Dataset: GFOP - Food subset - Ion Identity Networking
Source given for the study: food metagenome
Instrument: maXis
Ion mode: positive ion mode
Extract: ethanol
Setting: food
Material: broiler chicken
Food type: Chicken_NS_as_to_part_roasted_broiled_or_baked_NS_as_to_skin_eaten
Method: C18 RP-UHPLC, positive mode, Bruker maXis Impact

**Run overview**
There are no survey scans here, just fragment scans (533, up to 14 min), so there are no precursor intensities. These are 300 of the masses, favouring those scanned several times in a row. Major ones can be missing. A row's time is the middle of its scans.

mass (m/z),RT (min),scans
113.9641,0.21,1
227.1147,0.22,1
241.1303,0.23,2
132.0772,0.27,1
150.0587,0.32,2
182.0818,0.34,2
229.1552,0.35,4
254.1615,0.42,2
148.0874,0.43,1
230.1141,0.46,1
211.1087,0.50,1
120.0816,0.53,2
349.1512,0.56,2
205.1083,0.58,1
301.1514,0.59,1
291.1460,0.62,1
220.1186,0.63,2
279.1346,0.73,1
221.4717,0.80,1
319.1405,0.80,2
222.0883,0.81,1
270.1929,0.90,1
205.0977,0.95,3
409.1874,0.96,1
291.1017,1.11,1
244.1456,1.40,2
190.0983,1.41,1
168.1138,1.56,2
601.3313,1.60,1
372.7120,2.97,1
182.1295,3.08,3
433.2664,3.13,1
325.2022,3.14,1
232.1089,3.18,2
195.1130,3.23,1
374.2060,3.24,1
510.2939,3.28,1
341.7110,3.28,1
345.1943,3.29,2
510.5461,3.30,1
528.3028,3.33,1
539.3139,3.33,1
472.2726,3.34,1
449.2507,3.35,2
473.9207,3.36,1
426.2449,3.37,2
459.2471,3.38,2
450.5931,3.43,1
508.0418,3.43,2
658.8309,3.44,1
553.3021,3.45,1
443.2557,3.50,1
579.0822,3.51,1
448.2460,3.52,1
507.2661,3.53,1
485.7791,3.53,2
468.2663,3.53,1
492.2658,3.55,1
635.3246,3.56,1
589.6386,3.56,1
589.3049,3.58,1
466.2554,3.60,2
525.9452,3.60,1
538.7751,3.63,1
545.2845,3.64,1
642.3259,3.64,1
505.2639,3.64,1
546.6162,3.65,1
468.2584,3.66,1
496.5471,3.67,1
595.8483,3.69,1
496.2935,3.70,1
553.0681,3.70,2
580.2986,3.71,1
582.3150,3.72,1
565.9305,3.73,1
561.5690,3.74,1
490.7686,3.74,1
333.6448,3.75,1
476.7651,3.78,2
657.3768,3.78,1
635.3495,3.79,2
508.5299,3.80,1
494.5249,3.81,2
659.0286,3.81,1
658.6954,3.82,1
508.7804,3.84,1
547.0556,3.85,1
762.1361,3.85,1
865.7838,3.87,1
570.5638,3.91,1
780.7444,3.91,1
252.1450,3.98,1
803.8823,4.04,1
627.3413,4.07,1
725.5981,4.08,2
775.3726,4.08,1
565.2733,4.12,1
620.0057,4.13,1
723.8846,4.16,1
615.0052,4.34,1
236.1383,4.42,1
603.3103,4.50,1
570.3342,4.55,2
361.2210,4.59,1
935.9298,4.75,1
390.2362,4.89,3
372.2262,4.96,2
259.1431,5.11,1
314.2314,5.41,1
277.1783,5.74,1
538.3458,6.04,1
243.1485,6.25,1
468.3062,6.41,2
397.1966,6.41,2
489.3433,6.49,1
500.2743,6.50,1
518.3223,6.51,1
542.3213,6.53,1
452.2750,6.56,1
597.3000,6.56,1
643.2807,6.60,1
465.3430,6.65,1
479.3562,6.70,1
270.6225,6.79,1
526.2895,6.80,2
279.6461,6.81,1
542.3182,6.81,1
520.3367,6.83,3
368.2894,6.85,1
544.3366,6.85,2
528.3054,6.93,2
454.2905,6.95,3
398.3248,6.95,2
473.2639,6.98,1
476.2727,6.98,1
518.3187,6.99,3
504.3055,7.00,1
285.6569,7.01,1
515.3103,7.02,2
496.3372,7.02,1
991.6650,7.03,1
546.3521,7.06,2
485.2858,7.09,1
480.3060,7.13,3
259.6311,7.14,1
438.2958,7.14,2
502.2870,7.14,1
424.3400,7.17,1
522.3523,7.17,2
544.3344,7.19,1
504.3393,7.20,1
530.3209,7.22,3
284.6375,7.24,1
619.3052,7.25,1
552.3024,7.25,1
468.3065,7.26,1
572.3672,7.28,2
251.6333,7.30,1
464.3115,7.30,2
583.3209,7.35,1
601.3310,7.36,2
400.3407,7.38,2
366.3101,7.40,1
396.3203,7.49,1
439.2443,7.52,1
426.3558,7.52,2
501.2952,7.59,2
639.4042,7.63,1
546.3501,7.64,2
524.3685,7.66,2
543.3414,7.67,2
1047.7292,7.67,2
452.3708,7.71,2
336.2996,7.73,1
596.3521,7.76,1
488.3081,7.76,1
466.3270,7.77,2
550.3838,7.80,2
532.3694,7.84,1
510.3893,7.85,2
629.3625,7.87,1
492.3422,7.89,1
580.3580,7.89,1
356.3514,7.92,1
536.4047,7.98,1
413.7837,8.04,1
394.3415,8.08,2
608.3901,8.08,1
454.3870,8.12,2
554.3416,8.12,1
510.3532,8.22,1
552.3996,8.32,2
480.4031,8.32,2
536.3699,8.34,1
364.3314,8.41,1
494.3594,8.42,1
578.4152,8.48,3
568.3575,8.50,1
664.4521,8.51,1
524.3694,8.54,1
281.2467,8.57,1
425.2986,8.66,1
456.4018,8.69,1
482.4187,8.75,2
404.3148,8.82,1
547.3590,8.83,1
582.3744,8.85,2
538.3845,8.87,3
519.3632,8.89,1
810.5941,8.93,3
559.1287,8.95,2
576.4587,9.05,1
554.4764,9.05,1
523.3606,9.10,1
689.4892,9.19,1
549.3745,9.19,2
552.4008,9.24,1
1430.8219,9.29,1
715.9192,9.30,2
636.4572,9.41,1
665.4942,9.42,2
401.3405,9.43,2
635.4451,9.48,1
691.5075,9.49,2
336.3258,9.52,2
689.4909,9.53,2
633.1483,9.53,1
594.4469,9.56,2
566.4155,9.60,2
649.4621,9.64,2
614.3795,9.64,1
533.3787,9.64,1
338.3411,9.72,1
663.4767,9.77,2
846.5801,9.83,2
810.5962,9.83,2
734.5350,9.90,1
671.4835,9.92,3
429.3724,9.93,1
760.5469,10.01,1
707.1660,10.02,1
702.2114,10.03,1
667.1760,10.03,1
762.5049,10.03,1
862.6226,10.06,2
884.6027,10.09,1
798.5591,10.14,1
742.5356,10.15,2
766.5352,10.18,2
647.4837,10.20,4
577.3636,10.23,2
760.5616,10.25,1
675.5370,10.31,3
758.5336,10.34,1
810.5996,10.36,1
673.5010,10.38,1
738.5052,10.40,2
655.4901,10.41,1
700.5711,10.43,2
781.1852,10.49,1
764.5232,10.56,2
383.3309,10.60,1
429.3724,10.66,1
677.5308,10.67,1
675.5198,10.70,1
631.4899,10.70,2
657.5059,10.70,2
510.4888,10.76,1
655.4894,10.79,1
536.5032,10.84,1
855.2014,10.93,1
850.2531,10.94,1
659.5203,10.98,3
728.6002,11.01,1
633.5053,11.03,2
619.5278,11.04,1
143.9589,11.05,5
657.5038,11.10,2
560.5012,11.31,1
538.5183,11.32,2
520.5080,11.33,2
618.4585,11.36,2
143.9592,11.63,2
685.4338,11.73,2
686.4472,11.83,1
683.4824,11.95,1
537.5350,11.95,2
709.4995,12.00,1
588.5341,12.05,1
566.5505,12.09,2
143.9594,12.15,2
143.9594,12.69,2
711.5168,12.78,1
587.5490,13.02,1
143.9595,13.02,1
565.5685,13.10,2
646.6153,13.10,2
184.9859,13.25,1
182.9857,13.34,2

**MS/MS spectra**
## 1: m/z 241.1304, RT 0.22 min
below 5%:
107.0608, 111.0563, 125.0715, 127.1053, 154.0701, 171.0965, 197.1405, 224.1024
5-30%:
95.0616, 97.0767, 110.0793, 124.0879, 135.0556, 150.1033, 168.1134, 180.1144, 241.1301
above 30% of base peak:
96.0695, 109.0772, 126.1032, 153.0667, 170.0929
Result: [M+H]+, C10H16N4O3, Cn1cncc1CC(NC(=O)CCN)C(=O)O, Anserine [level 2]. Belongs to Peptidomimetics.
Fragment ions: m/z 241.1301 precursor; m/z 224.1024 C10H14N3O3+ (NH3 lost); m/z 197.1405 C9H17N4O+ (CO2 lost); m/z 180.1144 C9H14N3O+ (CH3NO2 lost); m/z 170.0929 C7H12N3O2+ (*NC(Cc1cncn1C)C(=O)O); m/z 168.1134 C8H14N3O+ (C2H3NO2 lost); m/z 153.0667 C7H9N2O2+ (*C(Cc1cncn1C)C(=O)O); m/z 150.1033 C8H12N3+ (C2H5NO3 lost); m/z 135.0556 C7H7N2O+; m/z 126.1032 C6H12N3+; m/z 125.0715 C6H9N2O+; m/z 124.0879 C6H10N3+; m/z 111.0563 C5H7N2O+; m/z 109.0772 C6H9N2+; m/z 107.0608 C6H7N2+; m/z 97.0767 C5H9N2+ (*Cc1cncn1C); m/z 95.0616 C5H7N2+ (*Cc1cncn1C)

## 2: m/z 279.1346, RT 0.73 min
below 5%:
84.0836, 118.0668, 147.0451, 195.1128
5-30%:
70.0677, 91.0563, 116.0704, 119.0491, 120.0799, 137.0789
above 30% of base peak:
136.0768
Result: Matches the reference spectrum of tyrosyl-proline. Formula C14H18N2O4, ion [M+H]+, structure NC(Cc1ccc(O)cc1)C(=O)N1CCCC1C(=O)O. (Organic acids and derivatives / Carboxylic acids and derivatives).
Fragment ions: m/z 147.0451 C9H7O2+; m/z 136.0768 C8H10NO+ tyrosine immonium; m/z 119.0491 C8H7O+; m/z 116.0704 C5H10NO2+ (*N1CCCC1C(=O)O)

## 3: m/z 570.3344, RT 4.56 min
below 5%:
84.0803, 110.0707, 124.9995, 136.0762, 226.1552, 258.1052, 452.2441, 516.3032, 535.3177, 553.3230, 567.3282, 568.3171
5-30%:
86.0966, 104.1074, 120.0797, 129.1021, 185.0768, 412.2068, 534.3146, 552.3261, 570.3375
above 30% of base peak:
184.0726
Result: A weak lead: LPC 18:1;O3, C26H52NO10P, [M+H]+. (p = 0.90).
Fragment ions: m/z 570.3375 precursor; m/z 552.3261 C26H51NO9P+ (H2O lost); m/z 452.2441 C20H39NO8P+; m/z 412.2068 C17H35NO8P+; m/z 226.1552 C9H25NO3P+; m/z 120.0797 C8H10N+; m/z 104.1074 C5H14NO+; m/z 86.0966 C5H12N+

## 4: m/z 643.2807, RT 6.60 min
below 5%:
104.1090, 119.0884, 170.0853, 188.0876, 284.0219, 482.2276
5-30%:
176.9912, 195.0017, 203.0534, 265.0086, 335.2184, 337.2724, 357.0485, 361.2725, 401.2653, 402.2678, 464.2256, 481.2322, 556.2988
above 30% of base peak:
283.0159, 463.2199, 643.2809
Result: A weak lead: LPI 20:4, C29H49O12P, [M+Na]+. (p = 0.55).
Fragment ions: m/z 643.2809 precursor; m/z 481.2322 C23H39NaO7P+; m/z 463.2199 C23H37NaO6P+; m/z 335.2184 C18H32NaO4+; m/z 265.0086 C6H11NaO8P+; m/z 203.0534 C6H12NaO6+; m/z 195.0017 C3H9NaO6P+; m/z 176.9912 C3H7NaO5P+

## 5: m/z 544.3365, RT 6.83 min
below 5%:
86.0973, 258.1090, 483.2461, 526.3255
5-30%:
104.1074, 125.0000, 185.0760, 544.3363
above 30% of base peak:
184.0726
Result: Lipid: LPC 20:4 (C28H50NO7P, [M+H]+).
Fragment ions: m/z 544.3363 precursor; m/z 526.3255 C28H49NO6P+ (H2O lost); m/z 125.0000 C2H6O4P+; m/z 104.1074 C5H14NO+

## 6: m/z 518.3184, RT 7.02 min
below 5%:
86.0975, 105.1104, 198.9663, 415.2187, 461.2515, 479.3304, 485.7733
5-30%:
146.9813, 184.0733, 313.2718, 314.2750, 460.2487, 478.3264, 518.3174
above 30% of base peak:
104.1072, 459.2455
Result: Tentative: LPC 16:0 (C24H50NO7P, [M+Na]+). Class: lysophosphatidylcholine.
Fragment ions: m/z 518.3174 precursor; m/z 459.2455 C21H41NaO7P+ (C3H9N lost); m/z 313.2718 C19H37O3+; m/z 146.9813 C2H5NaO4P+; m/z 104.1072 C5H14NO+; m/z 86.0975 C5H12N+

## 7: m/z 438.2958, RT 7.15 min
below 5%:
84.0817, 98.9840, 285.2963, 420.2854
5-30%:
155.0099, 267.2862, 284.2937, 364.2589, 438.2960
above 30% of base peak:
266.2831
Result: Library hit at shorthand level: LPE O-16:1 | C21H44NO6P | [M+H]+. Double-bond position and branching are not determined. Compound class: ether lysophosphatidylethanolamine.
Fragment ions: m/z 438.2960 precursor; m/z 420.2854 C21H43NO5P+ (H2O lost); m/z 364.2589 C18H39NO4P+ (C3H6O2 lost); m/z 284.2937 C18H38NO+; m/z 266.2831 C18H36N+; m/z 155.0099 C3H8O5P+; m/z 98.9840 H4O4P+; m/z 84.0817 C5H10N+

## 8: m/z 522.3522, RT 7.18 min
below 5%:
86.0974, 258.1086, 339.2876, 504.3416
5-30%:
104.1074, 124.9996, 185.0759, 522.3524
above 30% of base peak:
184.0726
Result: LPC 18:1, C26H52NO7P, [M+H]+; lysophosphatidylcholine by its class-specific fragments.
Fragment ions: m/z 522.3524 precursor; m/z 504.3416 C26H51NO6P+ (H2O lost); m/z 339.2876 C21H39O3+; m/z 124.9996 C2H6O4P+; m/z 104.1074 C5H14NO+; m/z 86.0974 C5H12N+

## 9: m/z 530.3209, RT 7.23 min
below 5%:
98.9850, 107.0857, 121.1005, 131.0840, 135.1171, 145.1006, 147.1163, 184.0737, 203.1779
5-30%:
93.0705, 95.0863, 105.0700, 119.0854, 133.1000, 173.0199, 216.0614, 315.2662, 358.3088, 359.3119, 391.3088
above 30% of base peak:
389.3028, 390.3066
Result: lysophosphatidylethanolamine; LPE 22:4; C27H48NO7P; [M+H]+.
Fragment ions: m/z 389.3028 C25H41O3+; m/z 358.3088 C24H40NO+; m/z 315.2662 C22H35O+; m/z 173.0199 C3H10O6P+; m/z 145.1006 C11H13+; m/z 133.1000 C10H13+; m/z 121.1005 C9H13+; m/z 119.0854 C9H11+; m/z 107.0857 C8H11+; m/z 105.0700 C8H9+; m/z 98.9850 H4O4P+; m/z 95.0863 C7H11+; m/z 93.0705 C7H9+

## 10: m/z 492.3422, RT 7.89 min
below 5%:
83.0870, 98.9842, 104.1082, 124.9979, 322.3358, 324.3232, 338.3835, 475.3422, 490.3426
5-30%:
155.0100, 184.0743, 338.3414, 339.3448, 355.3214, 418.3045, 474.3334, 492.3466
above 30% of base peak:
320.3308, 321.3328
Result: Probably LPE O-20:2, C25H50NO6P, as [M+H]+. (p = 0.87).
Fragment ions: m/z 474.3334 C25H49NO5P+ (H2O lost); m/z 355.3214 C22H43O3+; m/z 338.3414 C22H44NO+; m/z 320.3308 C22H42N+; m/z 155.0100 C3H8O5P+

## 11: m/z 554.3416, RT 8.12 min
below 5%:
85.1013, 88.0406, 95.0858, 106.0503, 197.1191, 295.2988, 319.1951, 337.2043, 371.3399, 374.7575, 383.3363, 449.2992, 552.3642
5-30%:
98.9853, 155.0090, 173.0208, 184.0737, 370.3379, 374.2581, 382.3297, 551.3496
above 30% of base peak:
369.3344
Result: Probably LPS 20:0, C26H52NO9P, as [M+H]+. (p = 0.76).
Fragment ions: m/z 382.3297 C23H44NO3+; m/z 369.3344 C23H45O3+; m/z 173.0208 C3H10O6P+; m/z 106.0503 C3H8NO3+; m/z 98.9853 H4O4P+

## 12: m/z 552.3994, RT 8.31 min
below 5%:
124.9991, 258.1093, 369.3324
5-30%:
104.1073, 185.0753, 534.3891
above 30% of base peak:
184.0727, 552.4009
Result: Lipid: LPC 20:0 (C28H58NO7P, [M+H]+).
Fragment ions: m/z 552.4009 precursor; m/z 534.3891 C28H57NO6P+ (H2O lost); m/z 258.1093 C8H21NO6P+; m/z 124.9991 C2H6O4P+; m/z 104.1073 C5H14NO+

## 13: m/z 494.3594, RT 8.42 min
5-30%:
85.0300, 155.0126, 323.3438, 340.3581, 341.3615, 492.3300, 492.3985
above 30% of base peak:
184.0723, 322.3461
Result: [M+H]+ of LPE O-20:1, C25H52NO6P. (p = 0.94).
Fragment ions: m/z 340.3581 C22H46NO+; m/z 322.3461 C22H44N+

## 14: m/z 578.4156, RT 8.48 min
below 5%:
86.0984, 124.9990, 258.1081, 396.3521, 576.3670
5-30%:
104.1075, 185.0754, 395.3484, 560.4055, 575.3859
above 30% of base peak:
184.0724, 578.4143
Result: [M+H]+ of LPC 22:1, C30H60NO7P (rule-based lipid annotation).
Fragment ions: m/z 578.4143 precursor; m/z 560.4055 C30H59NO6P+ (H2O lost); m/z 258.1081 C8H21NO6P+; m/z 104.1075 C5H14NO+

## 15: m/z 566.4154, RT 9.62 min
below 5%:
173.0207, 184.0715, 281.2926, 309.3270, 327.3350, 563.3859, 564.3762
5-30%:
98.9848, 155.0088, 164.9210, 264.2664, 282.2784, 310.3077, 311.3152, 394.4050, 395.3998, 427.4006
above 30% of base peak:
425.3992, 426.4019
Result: Level 3: LPE 24:0 | C29H60NO7P | [M+H]+.
Fragment ions: m/z 425.3992 C27H53O3+; m/z 394.4050 C26H52NO+; m/z 282.2784 C18H36NO+; m/z 173.0207 C3H10O6P+; m/z 98.9848 H4O4P+

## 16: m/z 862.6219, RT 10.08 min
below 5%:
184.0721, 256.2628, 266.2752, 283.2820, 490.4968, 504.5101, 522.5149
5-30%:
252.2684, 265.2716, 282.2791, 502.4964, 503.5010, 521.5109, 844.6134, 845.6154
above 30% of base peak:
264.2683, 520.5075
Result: Hex2Cer 18:1;O2/16:0, C46H87NO13, [M+H]+ (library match). Double-bond positions are not determined. (dihexosylceramide).
Fragment ions: m/z 844.6134 C46H86NO12+ (H2O lost); m/z 520.5075 C34H66NO2+; m/z 502.4964 C34H64NO+; m/z 490.4968 C33H64NO+; m/z 282.2791 C18H36NO+; m/z 264.2683 C18H34N+; m/z 256.2628 C16H34NO+; m/z 252.2684 C17H34N+

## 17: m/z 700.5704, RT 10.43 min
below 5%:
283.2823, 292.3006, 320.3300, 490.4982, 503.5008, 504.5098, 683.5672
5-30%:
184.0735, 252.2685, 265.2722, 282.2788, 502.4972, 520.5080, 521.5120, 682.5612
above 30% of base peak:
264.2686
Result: [M+H]+ of HexCer 18:1;O2/16:0, C40H77NO8 (rule-based lipid annotation).
Fragment ions: m/z 682.5612 C40H76NO7+ (H2O lost); m/z 520.5080 C34H66NO2+; m/z 502.4972 C34H64NO+; m/z 282.2788 C18H36NO+; m/z 264.2686 C18H34N+; m/z 252.2685 C17H34N+

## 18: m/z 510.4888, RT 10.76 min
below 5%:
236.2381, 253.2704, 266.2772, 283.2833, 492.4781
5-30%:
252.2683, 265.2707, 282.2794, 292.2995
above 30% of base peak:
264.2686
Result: Lipid: Cer 18:1;O2/14:0 (C32H63NO3, [M+H]+).
Fragment ions: m/z 292.2995 C20H38N+; m/z 282.2794 C18H36NO+; m/z 264.2686 C18H34N+; m/z 252.2683 C17H34N+

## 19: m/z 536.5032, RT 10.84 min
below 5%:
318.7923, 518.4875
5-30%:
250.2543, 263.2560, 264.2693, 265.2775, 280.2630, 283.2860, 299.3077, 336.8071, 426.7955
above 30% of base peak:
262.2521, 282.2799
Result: A weak lead: Cer 34:2;O2, C34H65NO3, [M+H]+. (p = 0.58).
Fragment ions: m/z 282.2799 C18H36NO+; m/z 280.2630 C18H34NO+; m/z 264.2693 C18H34N+; m/z 262.2521 C18H32N+; m/z 250.2543 C17H32N+

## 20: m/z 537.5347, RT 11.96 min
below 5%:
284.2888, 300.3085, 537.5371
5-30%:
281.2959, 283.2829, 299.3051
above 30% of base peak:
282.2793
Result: [M+H]+ of C34H68N2O2; a weak lead is N-[2-(hexadecanoylamino)ethyl]hexadecanamide, CCCCCCCCCCCCCCCC(=O)NCCNC(=O)CCCCCCCCCCCCCCC or something close to it. (p = 0.68). Class: Fatty Acyls.
Fragment ions: m/z 537.5371 precursor; m/z 299.3051 C18H39N2O+; m/z 282.2793 C18H36NO+; m/z 281.2959 C18H37N2+

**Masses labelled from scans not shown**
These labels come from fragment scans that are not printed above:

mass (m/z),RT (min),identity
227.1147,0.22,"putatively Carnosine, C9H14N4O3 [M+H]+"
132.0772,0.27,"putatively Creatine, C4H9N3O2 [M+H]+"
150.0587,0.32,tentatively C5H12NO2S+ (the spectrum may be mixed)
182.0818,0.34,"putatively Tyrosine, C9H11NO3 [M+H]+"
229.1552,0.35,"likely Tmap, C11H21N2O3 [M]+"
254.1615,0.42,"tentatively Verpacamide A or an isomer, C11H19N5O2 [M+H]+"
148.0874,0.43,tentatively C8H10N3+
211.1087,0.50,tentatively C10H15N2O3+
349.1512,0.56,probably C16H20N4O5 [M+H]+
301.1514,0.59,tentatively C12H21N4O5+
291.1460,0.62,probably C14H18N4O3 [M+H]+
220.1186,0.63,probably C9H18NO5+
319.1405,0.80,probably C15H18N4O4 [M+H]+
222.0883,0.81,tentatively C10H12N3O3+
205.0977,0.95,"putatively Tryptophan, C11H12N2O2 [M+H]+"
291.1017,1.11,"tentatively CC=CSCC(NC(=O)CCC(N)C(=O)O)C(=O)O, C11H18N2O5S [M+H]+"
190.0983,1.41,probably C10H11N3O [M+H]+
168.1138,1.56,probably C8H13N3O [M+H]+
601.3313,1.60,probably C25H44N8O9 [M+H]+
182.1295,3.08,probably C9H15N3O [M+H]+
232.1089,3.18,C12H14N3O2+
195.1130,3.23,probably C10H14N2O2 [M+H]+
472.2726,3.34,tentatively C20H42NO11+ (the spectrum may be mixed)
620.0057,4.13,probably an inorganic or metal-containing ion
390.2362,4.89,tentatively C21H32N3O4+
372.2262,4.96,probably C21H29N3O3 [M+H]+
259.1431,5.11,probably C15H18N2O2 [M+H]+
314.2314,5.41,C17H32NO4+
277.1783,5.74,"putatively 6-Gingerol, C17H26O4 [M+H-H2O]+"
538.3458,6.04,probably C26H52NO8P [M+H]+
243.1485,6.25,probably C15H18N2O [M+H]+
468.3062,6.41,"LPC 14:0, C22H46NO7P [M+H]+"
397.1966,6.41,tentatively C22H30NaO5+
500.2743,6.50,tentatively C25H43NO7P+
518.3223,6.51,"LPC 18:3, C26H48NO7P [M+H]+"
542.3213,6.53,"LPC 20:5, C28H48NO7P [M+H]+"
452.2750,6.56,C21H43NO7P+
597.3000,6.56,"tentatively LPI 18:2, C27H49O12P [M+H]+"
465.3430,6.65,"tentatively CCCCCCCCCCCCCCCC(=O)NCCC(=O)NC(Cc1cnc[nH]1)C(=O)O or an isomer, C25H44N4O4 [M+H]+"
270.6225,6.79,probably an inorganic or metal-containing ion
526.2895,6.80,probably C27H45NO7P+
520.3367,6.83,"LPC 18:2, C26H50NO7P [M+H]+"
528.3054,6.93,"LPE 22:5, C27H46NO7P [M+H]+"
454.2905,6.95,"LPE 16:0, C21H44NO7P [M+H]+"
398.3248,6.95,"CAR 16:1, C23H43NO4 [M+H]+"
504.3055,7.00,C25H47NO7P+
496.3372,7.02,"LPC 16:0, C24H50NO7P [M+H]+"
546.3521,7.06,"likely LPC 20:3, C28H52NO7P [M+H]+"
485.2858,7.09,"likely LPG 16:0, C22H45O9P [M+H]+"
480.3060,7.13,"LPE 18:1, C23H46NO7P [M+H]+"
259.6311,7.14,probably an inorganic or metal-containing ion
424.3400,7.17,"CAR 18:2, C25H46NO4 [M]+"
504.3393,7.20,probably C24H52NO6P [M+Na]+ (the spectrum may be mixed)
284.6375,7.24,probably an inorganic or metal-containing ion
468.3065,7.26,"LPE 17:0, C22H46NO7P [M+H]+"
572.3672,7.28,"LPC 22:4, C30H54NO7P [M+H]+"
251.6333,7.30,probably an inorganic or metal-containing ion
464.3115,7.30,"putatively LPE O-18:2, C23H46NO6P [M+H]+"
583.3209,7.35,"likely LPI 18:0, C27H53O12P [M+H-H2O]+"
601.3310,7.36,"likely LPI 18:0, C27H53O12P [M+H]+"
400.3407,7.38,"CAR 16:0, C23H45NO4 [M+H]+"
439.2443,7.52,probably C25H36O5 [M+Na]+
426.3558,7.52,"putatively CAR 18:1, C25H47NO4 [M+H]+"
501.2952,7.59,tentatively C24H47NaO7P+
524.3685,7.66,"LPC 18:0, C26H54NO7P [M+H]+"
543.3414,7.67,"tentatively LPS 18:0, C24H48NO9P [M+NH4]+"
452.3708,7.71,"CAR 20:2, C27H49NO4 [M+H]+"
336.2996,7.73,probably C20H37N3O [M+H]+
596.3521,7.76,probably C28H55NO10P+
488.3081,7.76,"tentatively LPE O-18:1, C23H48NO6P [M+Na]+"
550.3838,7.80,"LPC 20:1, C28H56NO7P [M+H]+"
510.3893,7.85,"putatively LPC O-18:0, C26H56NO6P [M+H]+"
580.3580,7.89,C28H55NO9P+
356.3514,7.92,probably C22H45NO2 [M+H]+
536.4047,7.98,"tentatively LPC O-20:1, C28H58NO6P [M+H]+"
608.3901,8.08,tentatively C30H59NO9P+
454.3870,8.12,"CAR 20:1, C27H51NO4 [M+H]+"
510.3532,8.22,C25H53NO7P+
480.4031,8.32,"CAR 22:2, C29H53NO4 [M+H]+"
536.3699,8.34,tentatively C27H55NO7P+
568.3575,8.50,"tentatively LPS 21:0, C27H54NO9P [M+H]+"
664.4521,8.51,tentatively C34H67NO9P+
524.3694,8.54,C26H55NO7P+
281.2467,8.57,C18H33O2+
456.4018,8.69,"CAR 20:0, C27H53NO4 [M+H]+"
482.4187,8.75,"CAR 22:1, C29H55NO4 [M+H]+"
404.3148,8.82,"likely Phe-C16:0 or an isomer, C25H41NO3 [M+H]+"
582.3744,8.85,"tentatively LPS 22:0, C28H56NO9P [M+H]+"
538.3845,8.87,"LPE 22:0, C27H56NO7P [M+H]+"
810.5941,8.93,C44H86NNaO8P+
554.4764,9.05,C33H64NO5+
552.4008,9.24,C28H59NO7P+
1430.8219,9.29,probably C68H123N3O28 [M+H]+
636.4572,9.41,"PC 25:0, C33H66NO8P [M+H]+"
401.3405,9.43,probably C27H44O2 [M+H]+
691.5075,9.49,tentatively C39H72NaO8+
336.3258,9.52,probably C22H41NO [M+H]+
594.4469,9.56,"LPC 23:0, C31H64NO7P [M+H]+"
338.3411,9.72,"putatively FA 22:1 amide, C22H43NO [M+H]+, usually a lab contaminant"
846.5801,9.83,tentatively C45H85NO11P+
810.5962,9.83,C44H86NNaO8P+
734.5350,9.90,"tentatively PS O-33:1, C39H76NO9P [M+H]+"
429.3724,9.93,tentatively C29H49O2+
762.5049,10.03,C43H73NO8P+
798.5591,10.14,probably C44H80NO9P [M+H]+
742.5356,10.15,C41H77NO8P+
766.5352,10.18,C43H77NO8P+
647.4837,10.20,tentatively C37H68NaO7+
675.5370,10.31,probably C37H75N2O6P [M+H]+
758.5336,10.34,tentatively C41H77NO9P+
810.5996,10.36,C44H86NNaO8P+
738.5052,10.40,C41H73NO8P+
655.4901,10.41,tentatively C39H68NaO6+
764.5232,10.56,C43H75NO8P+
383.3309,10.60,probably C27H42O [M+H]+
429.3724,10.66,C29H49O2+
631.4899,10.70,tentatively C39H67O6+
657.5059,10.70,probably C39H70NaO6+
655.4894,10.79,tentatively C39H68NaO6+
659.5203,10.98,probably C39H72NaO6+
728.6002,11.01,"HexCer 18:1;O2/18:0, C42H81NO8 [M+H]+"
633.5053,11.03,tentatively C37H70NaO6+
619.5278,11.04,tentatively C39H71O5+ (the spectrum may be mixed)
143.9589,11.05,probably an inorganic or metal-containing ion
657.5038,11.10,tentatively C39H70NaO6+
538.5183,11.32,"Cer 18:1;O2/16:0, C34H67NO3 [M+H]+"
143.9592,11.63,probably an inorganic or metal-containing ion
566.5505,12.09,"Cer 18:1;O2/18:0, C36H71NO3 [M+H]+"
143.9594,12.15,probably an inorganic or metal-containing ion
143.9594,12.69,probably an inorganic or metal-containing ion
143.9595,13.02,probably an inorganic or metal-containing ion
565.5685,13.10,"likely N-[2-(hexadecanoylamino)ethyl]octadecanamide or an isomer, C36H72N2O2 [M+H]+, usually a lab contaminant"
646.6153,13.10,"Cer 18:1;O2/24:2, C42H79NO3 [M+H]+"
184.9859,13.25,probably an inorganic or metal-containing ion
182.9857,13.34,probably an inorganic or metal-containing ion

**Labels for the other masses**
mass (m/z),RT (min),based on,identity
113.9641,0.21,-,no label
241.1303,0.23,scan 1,"putatively Anserine, C10H16N4O3 [M+H]+"
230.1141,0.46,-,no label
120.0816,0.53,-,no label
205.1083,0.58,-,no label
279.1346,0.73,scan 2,"putatively tyrosyl-proline, C14H18N2O4 [M+H]+"
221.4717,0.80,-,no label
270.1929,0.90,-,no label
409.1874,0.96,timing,probably [2M+H]+ of the molecule that gives 205.0977 (putatively Tryptophan)
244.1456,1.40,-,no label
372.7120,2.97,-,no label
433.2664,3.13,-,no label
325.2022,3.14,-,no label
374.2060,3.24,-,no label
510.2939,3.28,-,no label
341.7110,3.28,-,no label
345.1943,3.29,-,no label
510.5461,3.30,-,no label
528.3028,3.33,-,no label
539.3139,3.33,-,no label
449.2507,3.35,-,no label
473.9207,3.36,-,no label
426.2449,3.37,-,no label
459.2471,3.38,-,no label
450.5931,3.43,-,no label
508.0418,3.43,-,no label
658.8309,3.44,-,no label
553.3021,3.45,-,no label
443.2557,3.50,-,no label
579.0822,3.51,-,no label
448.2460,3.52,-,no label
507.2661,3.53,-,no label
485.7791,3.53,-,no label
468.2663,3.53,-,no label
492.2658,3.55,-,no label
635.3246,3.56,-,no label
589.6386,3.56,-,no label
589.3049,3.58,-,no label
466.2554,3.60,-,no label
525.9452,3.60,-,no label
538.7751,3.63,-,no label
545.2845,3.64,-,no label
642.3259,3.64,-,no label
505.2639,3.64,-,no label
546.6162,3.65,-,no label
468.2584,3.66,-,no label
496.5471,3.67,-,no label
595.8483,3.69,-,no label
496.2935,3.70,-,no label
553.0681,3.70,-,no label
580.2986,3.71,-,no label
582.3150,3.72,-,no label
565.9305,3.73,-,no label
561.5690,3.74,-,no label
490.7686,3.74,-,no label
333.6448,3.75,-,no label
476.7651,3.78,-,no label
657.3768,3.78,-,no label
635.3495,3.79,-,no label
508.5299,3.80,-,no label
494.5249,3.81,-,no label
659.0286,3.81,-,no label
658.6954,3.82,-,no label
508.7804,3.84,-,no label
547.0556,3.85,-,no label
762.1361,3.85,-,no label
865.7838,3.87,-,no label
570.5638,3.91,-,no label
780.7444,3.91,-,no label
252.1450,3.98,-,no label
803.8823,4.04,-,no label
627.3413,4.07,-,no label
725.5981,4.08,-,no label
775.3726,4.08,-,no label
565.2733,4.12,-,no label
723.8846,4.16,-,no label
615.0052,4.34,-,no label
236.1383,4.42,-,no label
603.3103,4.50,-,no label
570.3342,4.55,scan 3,"tentatively LPC 18:1;O3, C26H52NO10P [M+H]+"
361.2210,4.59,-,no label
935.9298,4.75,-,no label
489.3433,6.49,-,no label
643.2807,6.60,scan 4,"tentatively LPI 20:4, C29H49O12P [M+Na]+"
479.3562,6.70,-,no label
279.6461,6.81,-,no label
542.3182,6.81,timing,probably [M+Na]+ of the molecule that gives 520.3367 (LPC 18:2)
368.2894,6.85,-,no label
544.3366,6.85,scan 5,"LPC 20:4, C28H50NO7P [M+H]+"
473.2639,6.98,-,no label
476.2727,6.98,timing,probably [M+Na]+ of the molecule that gives 454.2905 (LPE 16:0)
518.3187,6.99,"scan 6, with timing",probably [M+Na]+ of the molecule that gives 496.3372 (LPC 16:0)
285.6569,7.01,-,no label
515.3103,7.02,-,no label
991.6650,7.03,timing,probably [2M+H]+ of the molecule that gives 496.3372 (LPC 16:0)
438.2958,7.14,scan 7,"putatively LPE O-16:1, C21H44NO6P [M+H]+"
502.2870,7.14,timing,probably [M+Na]+ of the molecule that gives 480.3060 (LPE 18:1)
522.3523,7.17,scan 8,"LPC 18:1, C26H52NO7P [M+H]+"
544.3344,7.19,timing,probably [M+Na]+ of the molecule that gives 522.3523 (LPC 18:1)
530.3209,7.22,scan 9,"LPE 22:4, C27H48NO7P [M+H]+"
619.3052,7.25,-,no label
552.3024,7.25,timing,probably [M+Na]+ of the molecule that gives 530.3209 (LPE 22:4)
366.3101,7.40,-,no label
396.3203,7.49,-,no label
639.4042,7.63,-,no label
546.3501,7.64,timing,probably [M+Na]+ of the molecule that gives 524.3685 (LPC 18:0)
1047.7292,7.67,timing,probably [2M+H]+ of the molecule that gives 524.3685 (LPC 18:0)
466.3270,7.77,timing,probably [M+H]+ of the molecule that gives 488.3081 (tentatively LPE O-18:1)
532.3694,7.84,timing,probably [M+Na]+ of the molecule that gives 510.3893 (putatively LPC O-18:0)
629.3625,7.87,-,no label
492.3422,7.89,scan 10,"likely LPE O-20:2, C25H50NO6P [M+H]+"
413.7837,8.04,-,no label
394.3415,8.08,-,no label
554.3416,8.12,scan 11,"likely LPS 20:0, C26H52NO9P [M+H]+"
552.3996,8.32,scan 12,"LPC 20:0, C28H58NO7P [M+H]+"
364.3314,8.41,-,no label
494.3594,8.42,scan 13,"LPE O-20:1, C25H52NO6P [M+H]+"
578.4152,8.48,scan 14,"LPC 22:1, C30H60NO7P [M+H]+"
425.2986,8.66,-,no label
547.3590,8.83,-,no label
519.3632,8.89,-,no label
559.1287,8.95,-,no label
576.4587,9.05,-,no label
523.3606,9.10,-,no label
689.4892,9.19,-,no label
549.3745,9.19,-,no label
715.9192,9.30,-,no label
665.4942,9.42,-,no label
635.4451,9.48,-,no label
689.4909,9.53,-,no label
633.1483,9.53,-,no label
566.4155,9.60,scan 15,"LPE 24:0, C29H60NO7P [M+H]+"
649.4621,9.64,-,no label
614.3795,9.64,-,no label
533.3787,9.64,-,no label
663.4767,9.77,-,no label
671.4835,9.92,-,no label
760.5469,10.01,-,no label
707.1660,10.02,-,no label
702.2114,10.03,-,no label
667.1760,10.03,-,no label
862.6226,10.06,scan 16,"putatively Hex2Cer 18:1;O2/16:0, C46H87NO13 [M+H]+"
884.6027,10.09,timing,probably [M+Na]+ of the molecule that gives 862.6226 (putatively Hex2Cer 18:1;O2/16:0)
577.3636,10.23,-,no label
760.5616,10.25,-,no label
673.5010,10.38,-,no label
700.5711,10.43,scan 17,"HexCer 18:1;O2/16:0, C40H77NO8 [M+H]+"
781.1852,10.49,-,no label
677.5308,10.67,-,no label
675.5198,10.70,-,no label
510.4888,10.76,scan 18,"Cer 18:1;O2/14:0, C32H63NO3 [M+H]+"
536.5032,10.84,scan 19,"tentatively Cer 34:2;O2, C34H65NO3 [M+H]+"
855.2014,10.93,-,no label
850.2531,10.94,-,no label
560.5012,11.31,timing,probably [M+Na]+ of the molecule that gives 538.5183 (Cer 18:1;O2/16:0)
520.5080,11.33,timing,probably [M+H-H2O]+ of the molecule that gives 538.5183 (Cer 18:1;O2/16:0)
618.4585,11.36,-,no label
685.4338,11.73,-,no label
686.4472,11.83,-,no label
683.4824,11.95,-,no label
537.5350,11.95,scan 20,"tentatively N-[2-(hexadecanoylamino)ethyl]hexadecanamide or an isomer, C34H68N2O2 [M+H]+, usually a lab contaminant"
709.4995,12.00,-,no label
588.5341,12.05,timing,probably [M+Na]+ of the molecule that gives 566.5505 (Cer 18:1;O2/18:0)
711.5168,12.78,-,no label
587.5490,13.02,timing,"probably [M+Na]+ of the molecule that gives 565.5685 (likely N-[2-(hexadecanoylamino)ethyl]octadecanamide or an isomer), usually a lab contaminant"

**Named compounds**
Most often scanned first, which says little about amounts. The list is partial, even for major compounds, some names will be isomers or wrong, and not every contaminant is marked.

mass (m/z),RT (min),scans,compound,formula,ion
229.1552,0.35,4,likely Tmap,C11H21N2O3,[M]+
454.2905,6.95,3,LPE 16:0,C21H44NO7P,[M+H]+
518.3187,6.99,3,LPC 16:0,C24H50NO7P,probably [M+Na]+
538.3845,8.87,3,LPE 22:0,C27H56NO7P,[M+H]+
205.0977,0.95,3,putatively Tryptophan,C11H12N2O2,[M+H]+
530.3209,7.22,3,LPE 22:4,C27H48NO7P,[M+H]+
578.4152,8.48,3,LPC 22:1,C30H60NO7P,[M+H]+
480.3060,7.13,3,LPE 18:1,C23H46NO7P,[M+H]+
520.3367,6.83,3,LPC 18:2,C26H50NO7P,[M+H]+
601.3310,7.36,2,likely LPI 18:0,C27H53O12P,[M+H]+
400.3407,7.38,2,CAR 16:0,C23H45NO4,[M+H]+
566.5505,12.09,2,Cer 18:1;O2/18:0,C36H71NO3,[M+H]+
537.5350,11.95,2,"tentatively N-[2-(hexadecanoylamino)ethyl]hexadecanamide or an isomer, usually a lab contaminant",C34H68N2O2,[M+H]+
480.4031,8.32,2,CAR 22:2,C29H53NO4,[M+H]+
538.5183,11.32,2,Cer 18:1;O2/16:0,C34H67NO3,[M+H]+
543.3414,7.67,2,tentatively LPS 18:0,C24H48NO9P,[M+NH4]+
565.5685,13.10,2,"likely N-[2-(hexadecanoylamino)ethyl]octadecanamide or an isomer, usually a lab contaminant",C36H72N2O2,[M+H]+
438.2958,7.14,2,putatively LPE O-16:1,C21H44NO6P,[M+H]+
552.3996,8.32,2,LPC 20:0,C28H58NO7P,[M+H]+
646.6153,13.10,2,Cer 18:1;O2/24:2,C42H79NO3,[M+H]+
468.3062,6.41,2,LPC 14:0,C22H46NO7P,[M+H]+
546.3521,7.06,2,likely LPC 20:3,C28H52NO7P,[M+H]+
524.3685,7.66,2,LPC 18:0,C26H54NO7P,[M+H]+
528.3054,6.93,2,LPE 22:5,C27H46NO7P,[M+H]+
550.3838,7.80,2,LPC 20:1,C28H56NO7P,[M+H]+
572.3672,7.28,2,LPC 22:4,C30H54NO7P,[M+H]+
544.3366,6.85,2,LPC 20:4,C28H50NO7P,[M+H]+
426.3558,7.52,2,putatively CAR 18:1,C25H47NO4,[M+H]+
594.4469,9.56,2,LPC 23:0,C31H64NO7P,[M+H]+
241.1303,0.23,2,putatively Anserine,C10H16N4O3,[M+H]+
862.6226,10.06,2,putatively Hex2Cer 18:1;O2/16:0,C46H87NO13,[M+H]+
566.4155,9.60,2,LPE 24:0,C29H60NO7P,[M+H]+
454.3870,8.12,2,CAR 20:1,C27H51NO4,[M+H]+
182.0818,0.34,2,putatively Tyrosine,C9H11NO3,[M+H]+
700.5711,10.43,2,HexCer 18:1;O2/16:0,C40H77NO8,[M+H]+
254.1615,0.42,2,tentatively Verpacamide A or an isomer,C11H19N5O2,[M+H]+
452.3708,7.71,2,CAR 20:2,C27H49NO4,[M+H]+
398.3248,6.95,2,CAR 16:1,C23H43NO4,[M+H]+
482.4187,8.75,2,CAR 22:1,C29H55NO4,[M+H]+
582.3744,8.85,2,tentatively LPS 22:0,C28H56NO9P,[M+H]+
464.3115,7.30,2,putatively LPE O-18:2,C23H46NO6P,[M+H]+
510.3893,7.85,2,putatively LPC O-18:0,C26H56NO6P,[M+H]+
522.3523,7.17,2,LPC 18:1,C26H52NO7P,[M+H]+
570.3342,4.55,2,tentatively LPC 18:1;O3,C26H52NO10P,[M+H]+
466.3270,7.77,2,tentatively LPE O-18:1,C23H48NO6P,probably [M+H]+
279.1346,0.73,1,putatively tyrosyl-proline,C14H18N2O4,[M+H]+
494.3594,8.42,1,LPE O-20:1,C25H52NO6P,[M+H]+
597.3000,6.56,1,tentatively LPI 18:2,C27H49O12P,[M+H]+
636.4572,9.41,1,PC 25:0,C33H66NO8P,[M+H]+
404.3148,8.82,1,likely Phe-C16:0 or an isomer,C25H41NO3,[M+H]+
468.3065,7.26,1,LPE 17:0,C22H46NO7P,[M+H]+
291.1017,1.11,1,tentatively CC=CSCC(NC(=O)CCC(N)C(=O)O)C(=O)O,C11H18N2O5S,[M+H]+
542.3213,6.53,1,LPC 20:5,C28H48NO7P,[M+H]+
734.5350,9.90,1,tentatively PS O-33:1,C39H76NO9P,[M+H]+
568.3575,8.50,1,tentatively LPS 21:0,C27H54NO9P,[M+H]+
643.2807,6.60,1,tentatively LPI 20:4,C29H49O12P,[M+Na]+
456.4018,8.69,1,CAR 20:0,C27H53NO4,[M+H]+
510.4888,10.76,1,Cer 18:1;O2/14:0,C32H63NO3,[M+H]+
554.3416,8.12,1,likely LPS 20:0,C26H52NO9P,[M+H]+
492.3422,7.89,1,likely LPE O-20:2,C25H50NO6P,[M+H]+
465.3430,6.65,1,tentatively CCCCCCCCCCCCCCCC(=O)NCCC(=O)NC(Cc1cnc[nH]1)C(=O)O or an isomer,C25H44N4O4,[M+H]+
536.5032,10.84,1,tentatively Cer 34:2;O2,C34H65NO3,[M+H]+
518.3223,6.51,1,LPC 18:3,C26H48NO7P,[M+H]+
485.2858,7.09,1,likely LPG 16:0,C22H45O9P,[M+H]+
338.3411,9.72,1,"putatively FA 22:1 amide, usually a lab contaminant",C22H43NO,[M+H]+
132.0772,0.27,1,putatively Creatine,C4H9N3O2,[M+H]+
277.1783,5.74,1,putatively 6-Gingerol,C17H26O4,[M+H-H2O]+
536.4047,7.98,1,tentatively LPC O-20:1,C28H58NO6P,[M+H]+
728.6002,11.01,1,HexCer 18:1;O2/18:0,C42H81NO8,[M+H]+
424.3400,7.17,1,CAR 18:2,C25H46NO4,[M]+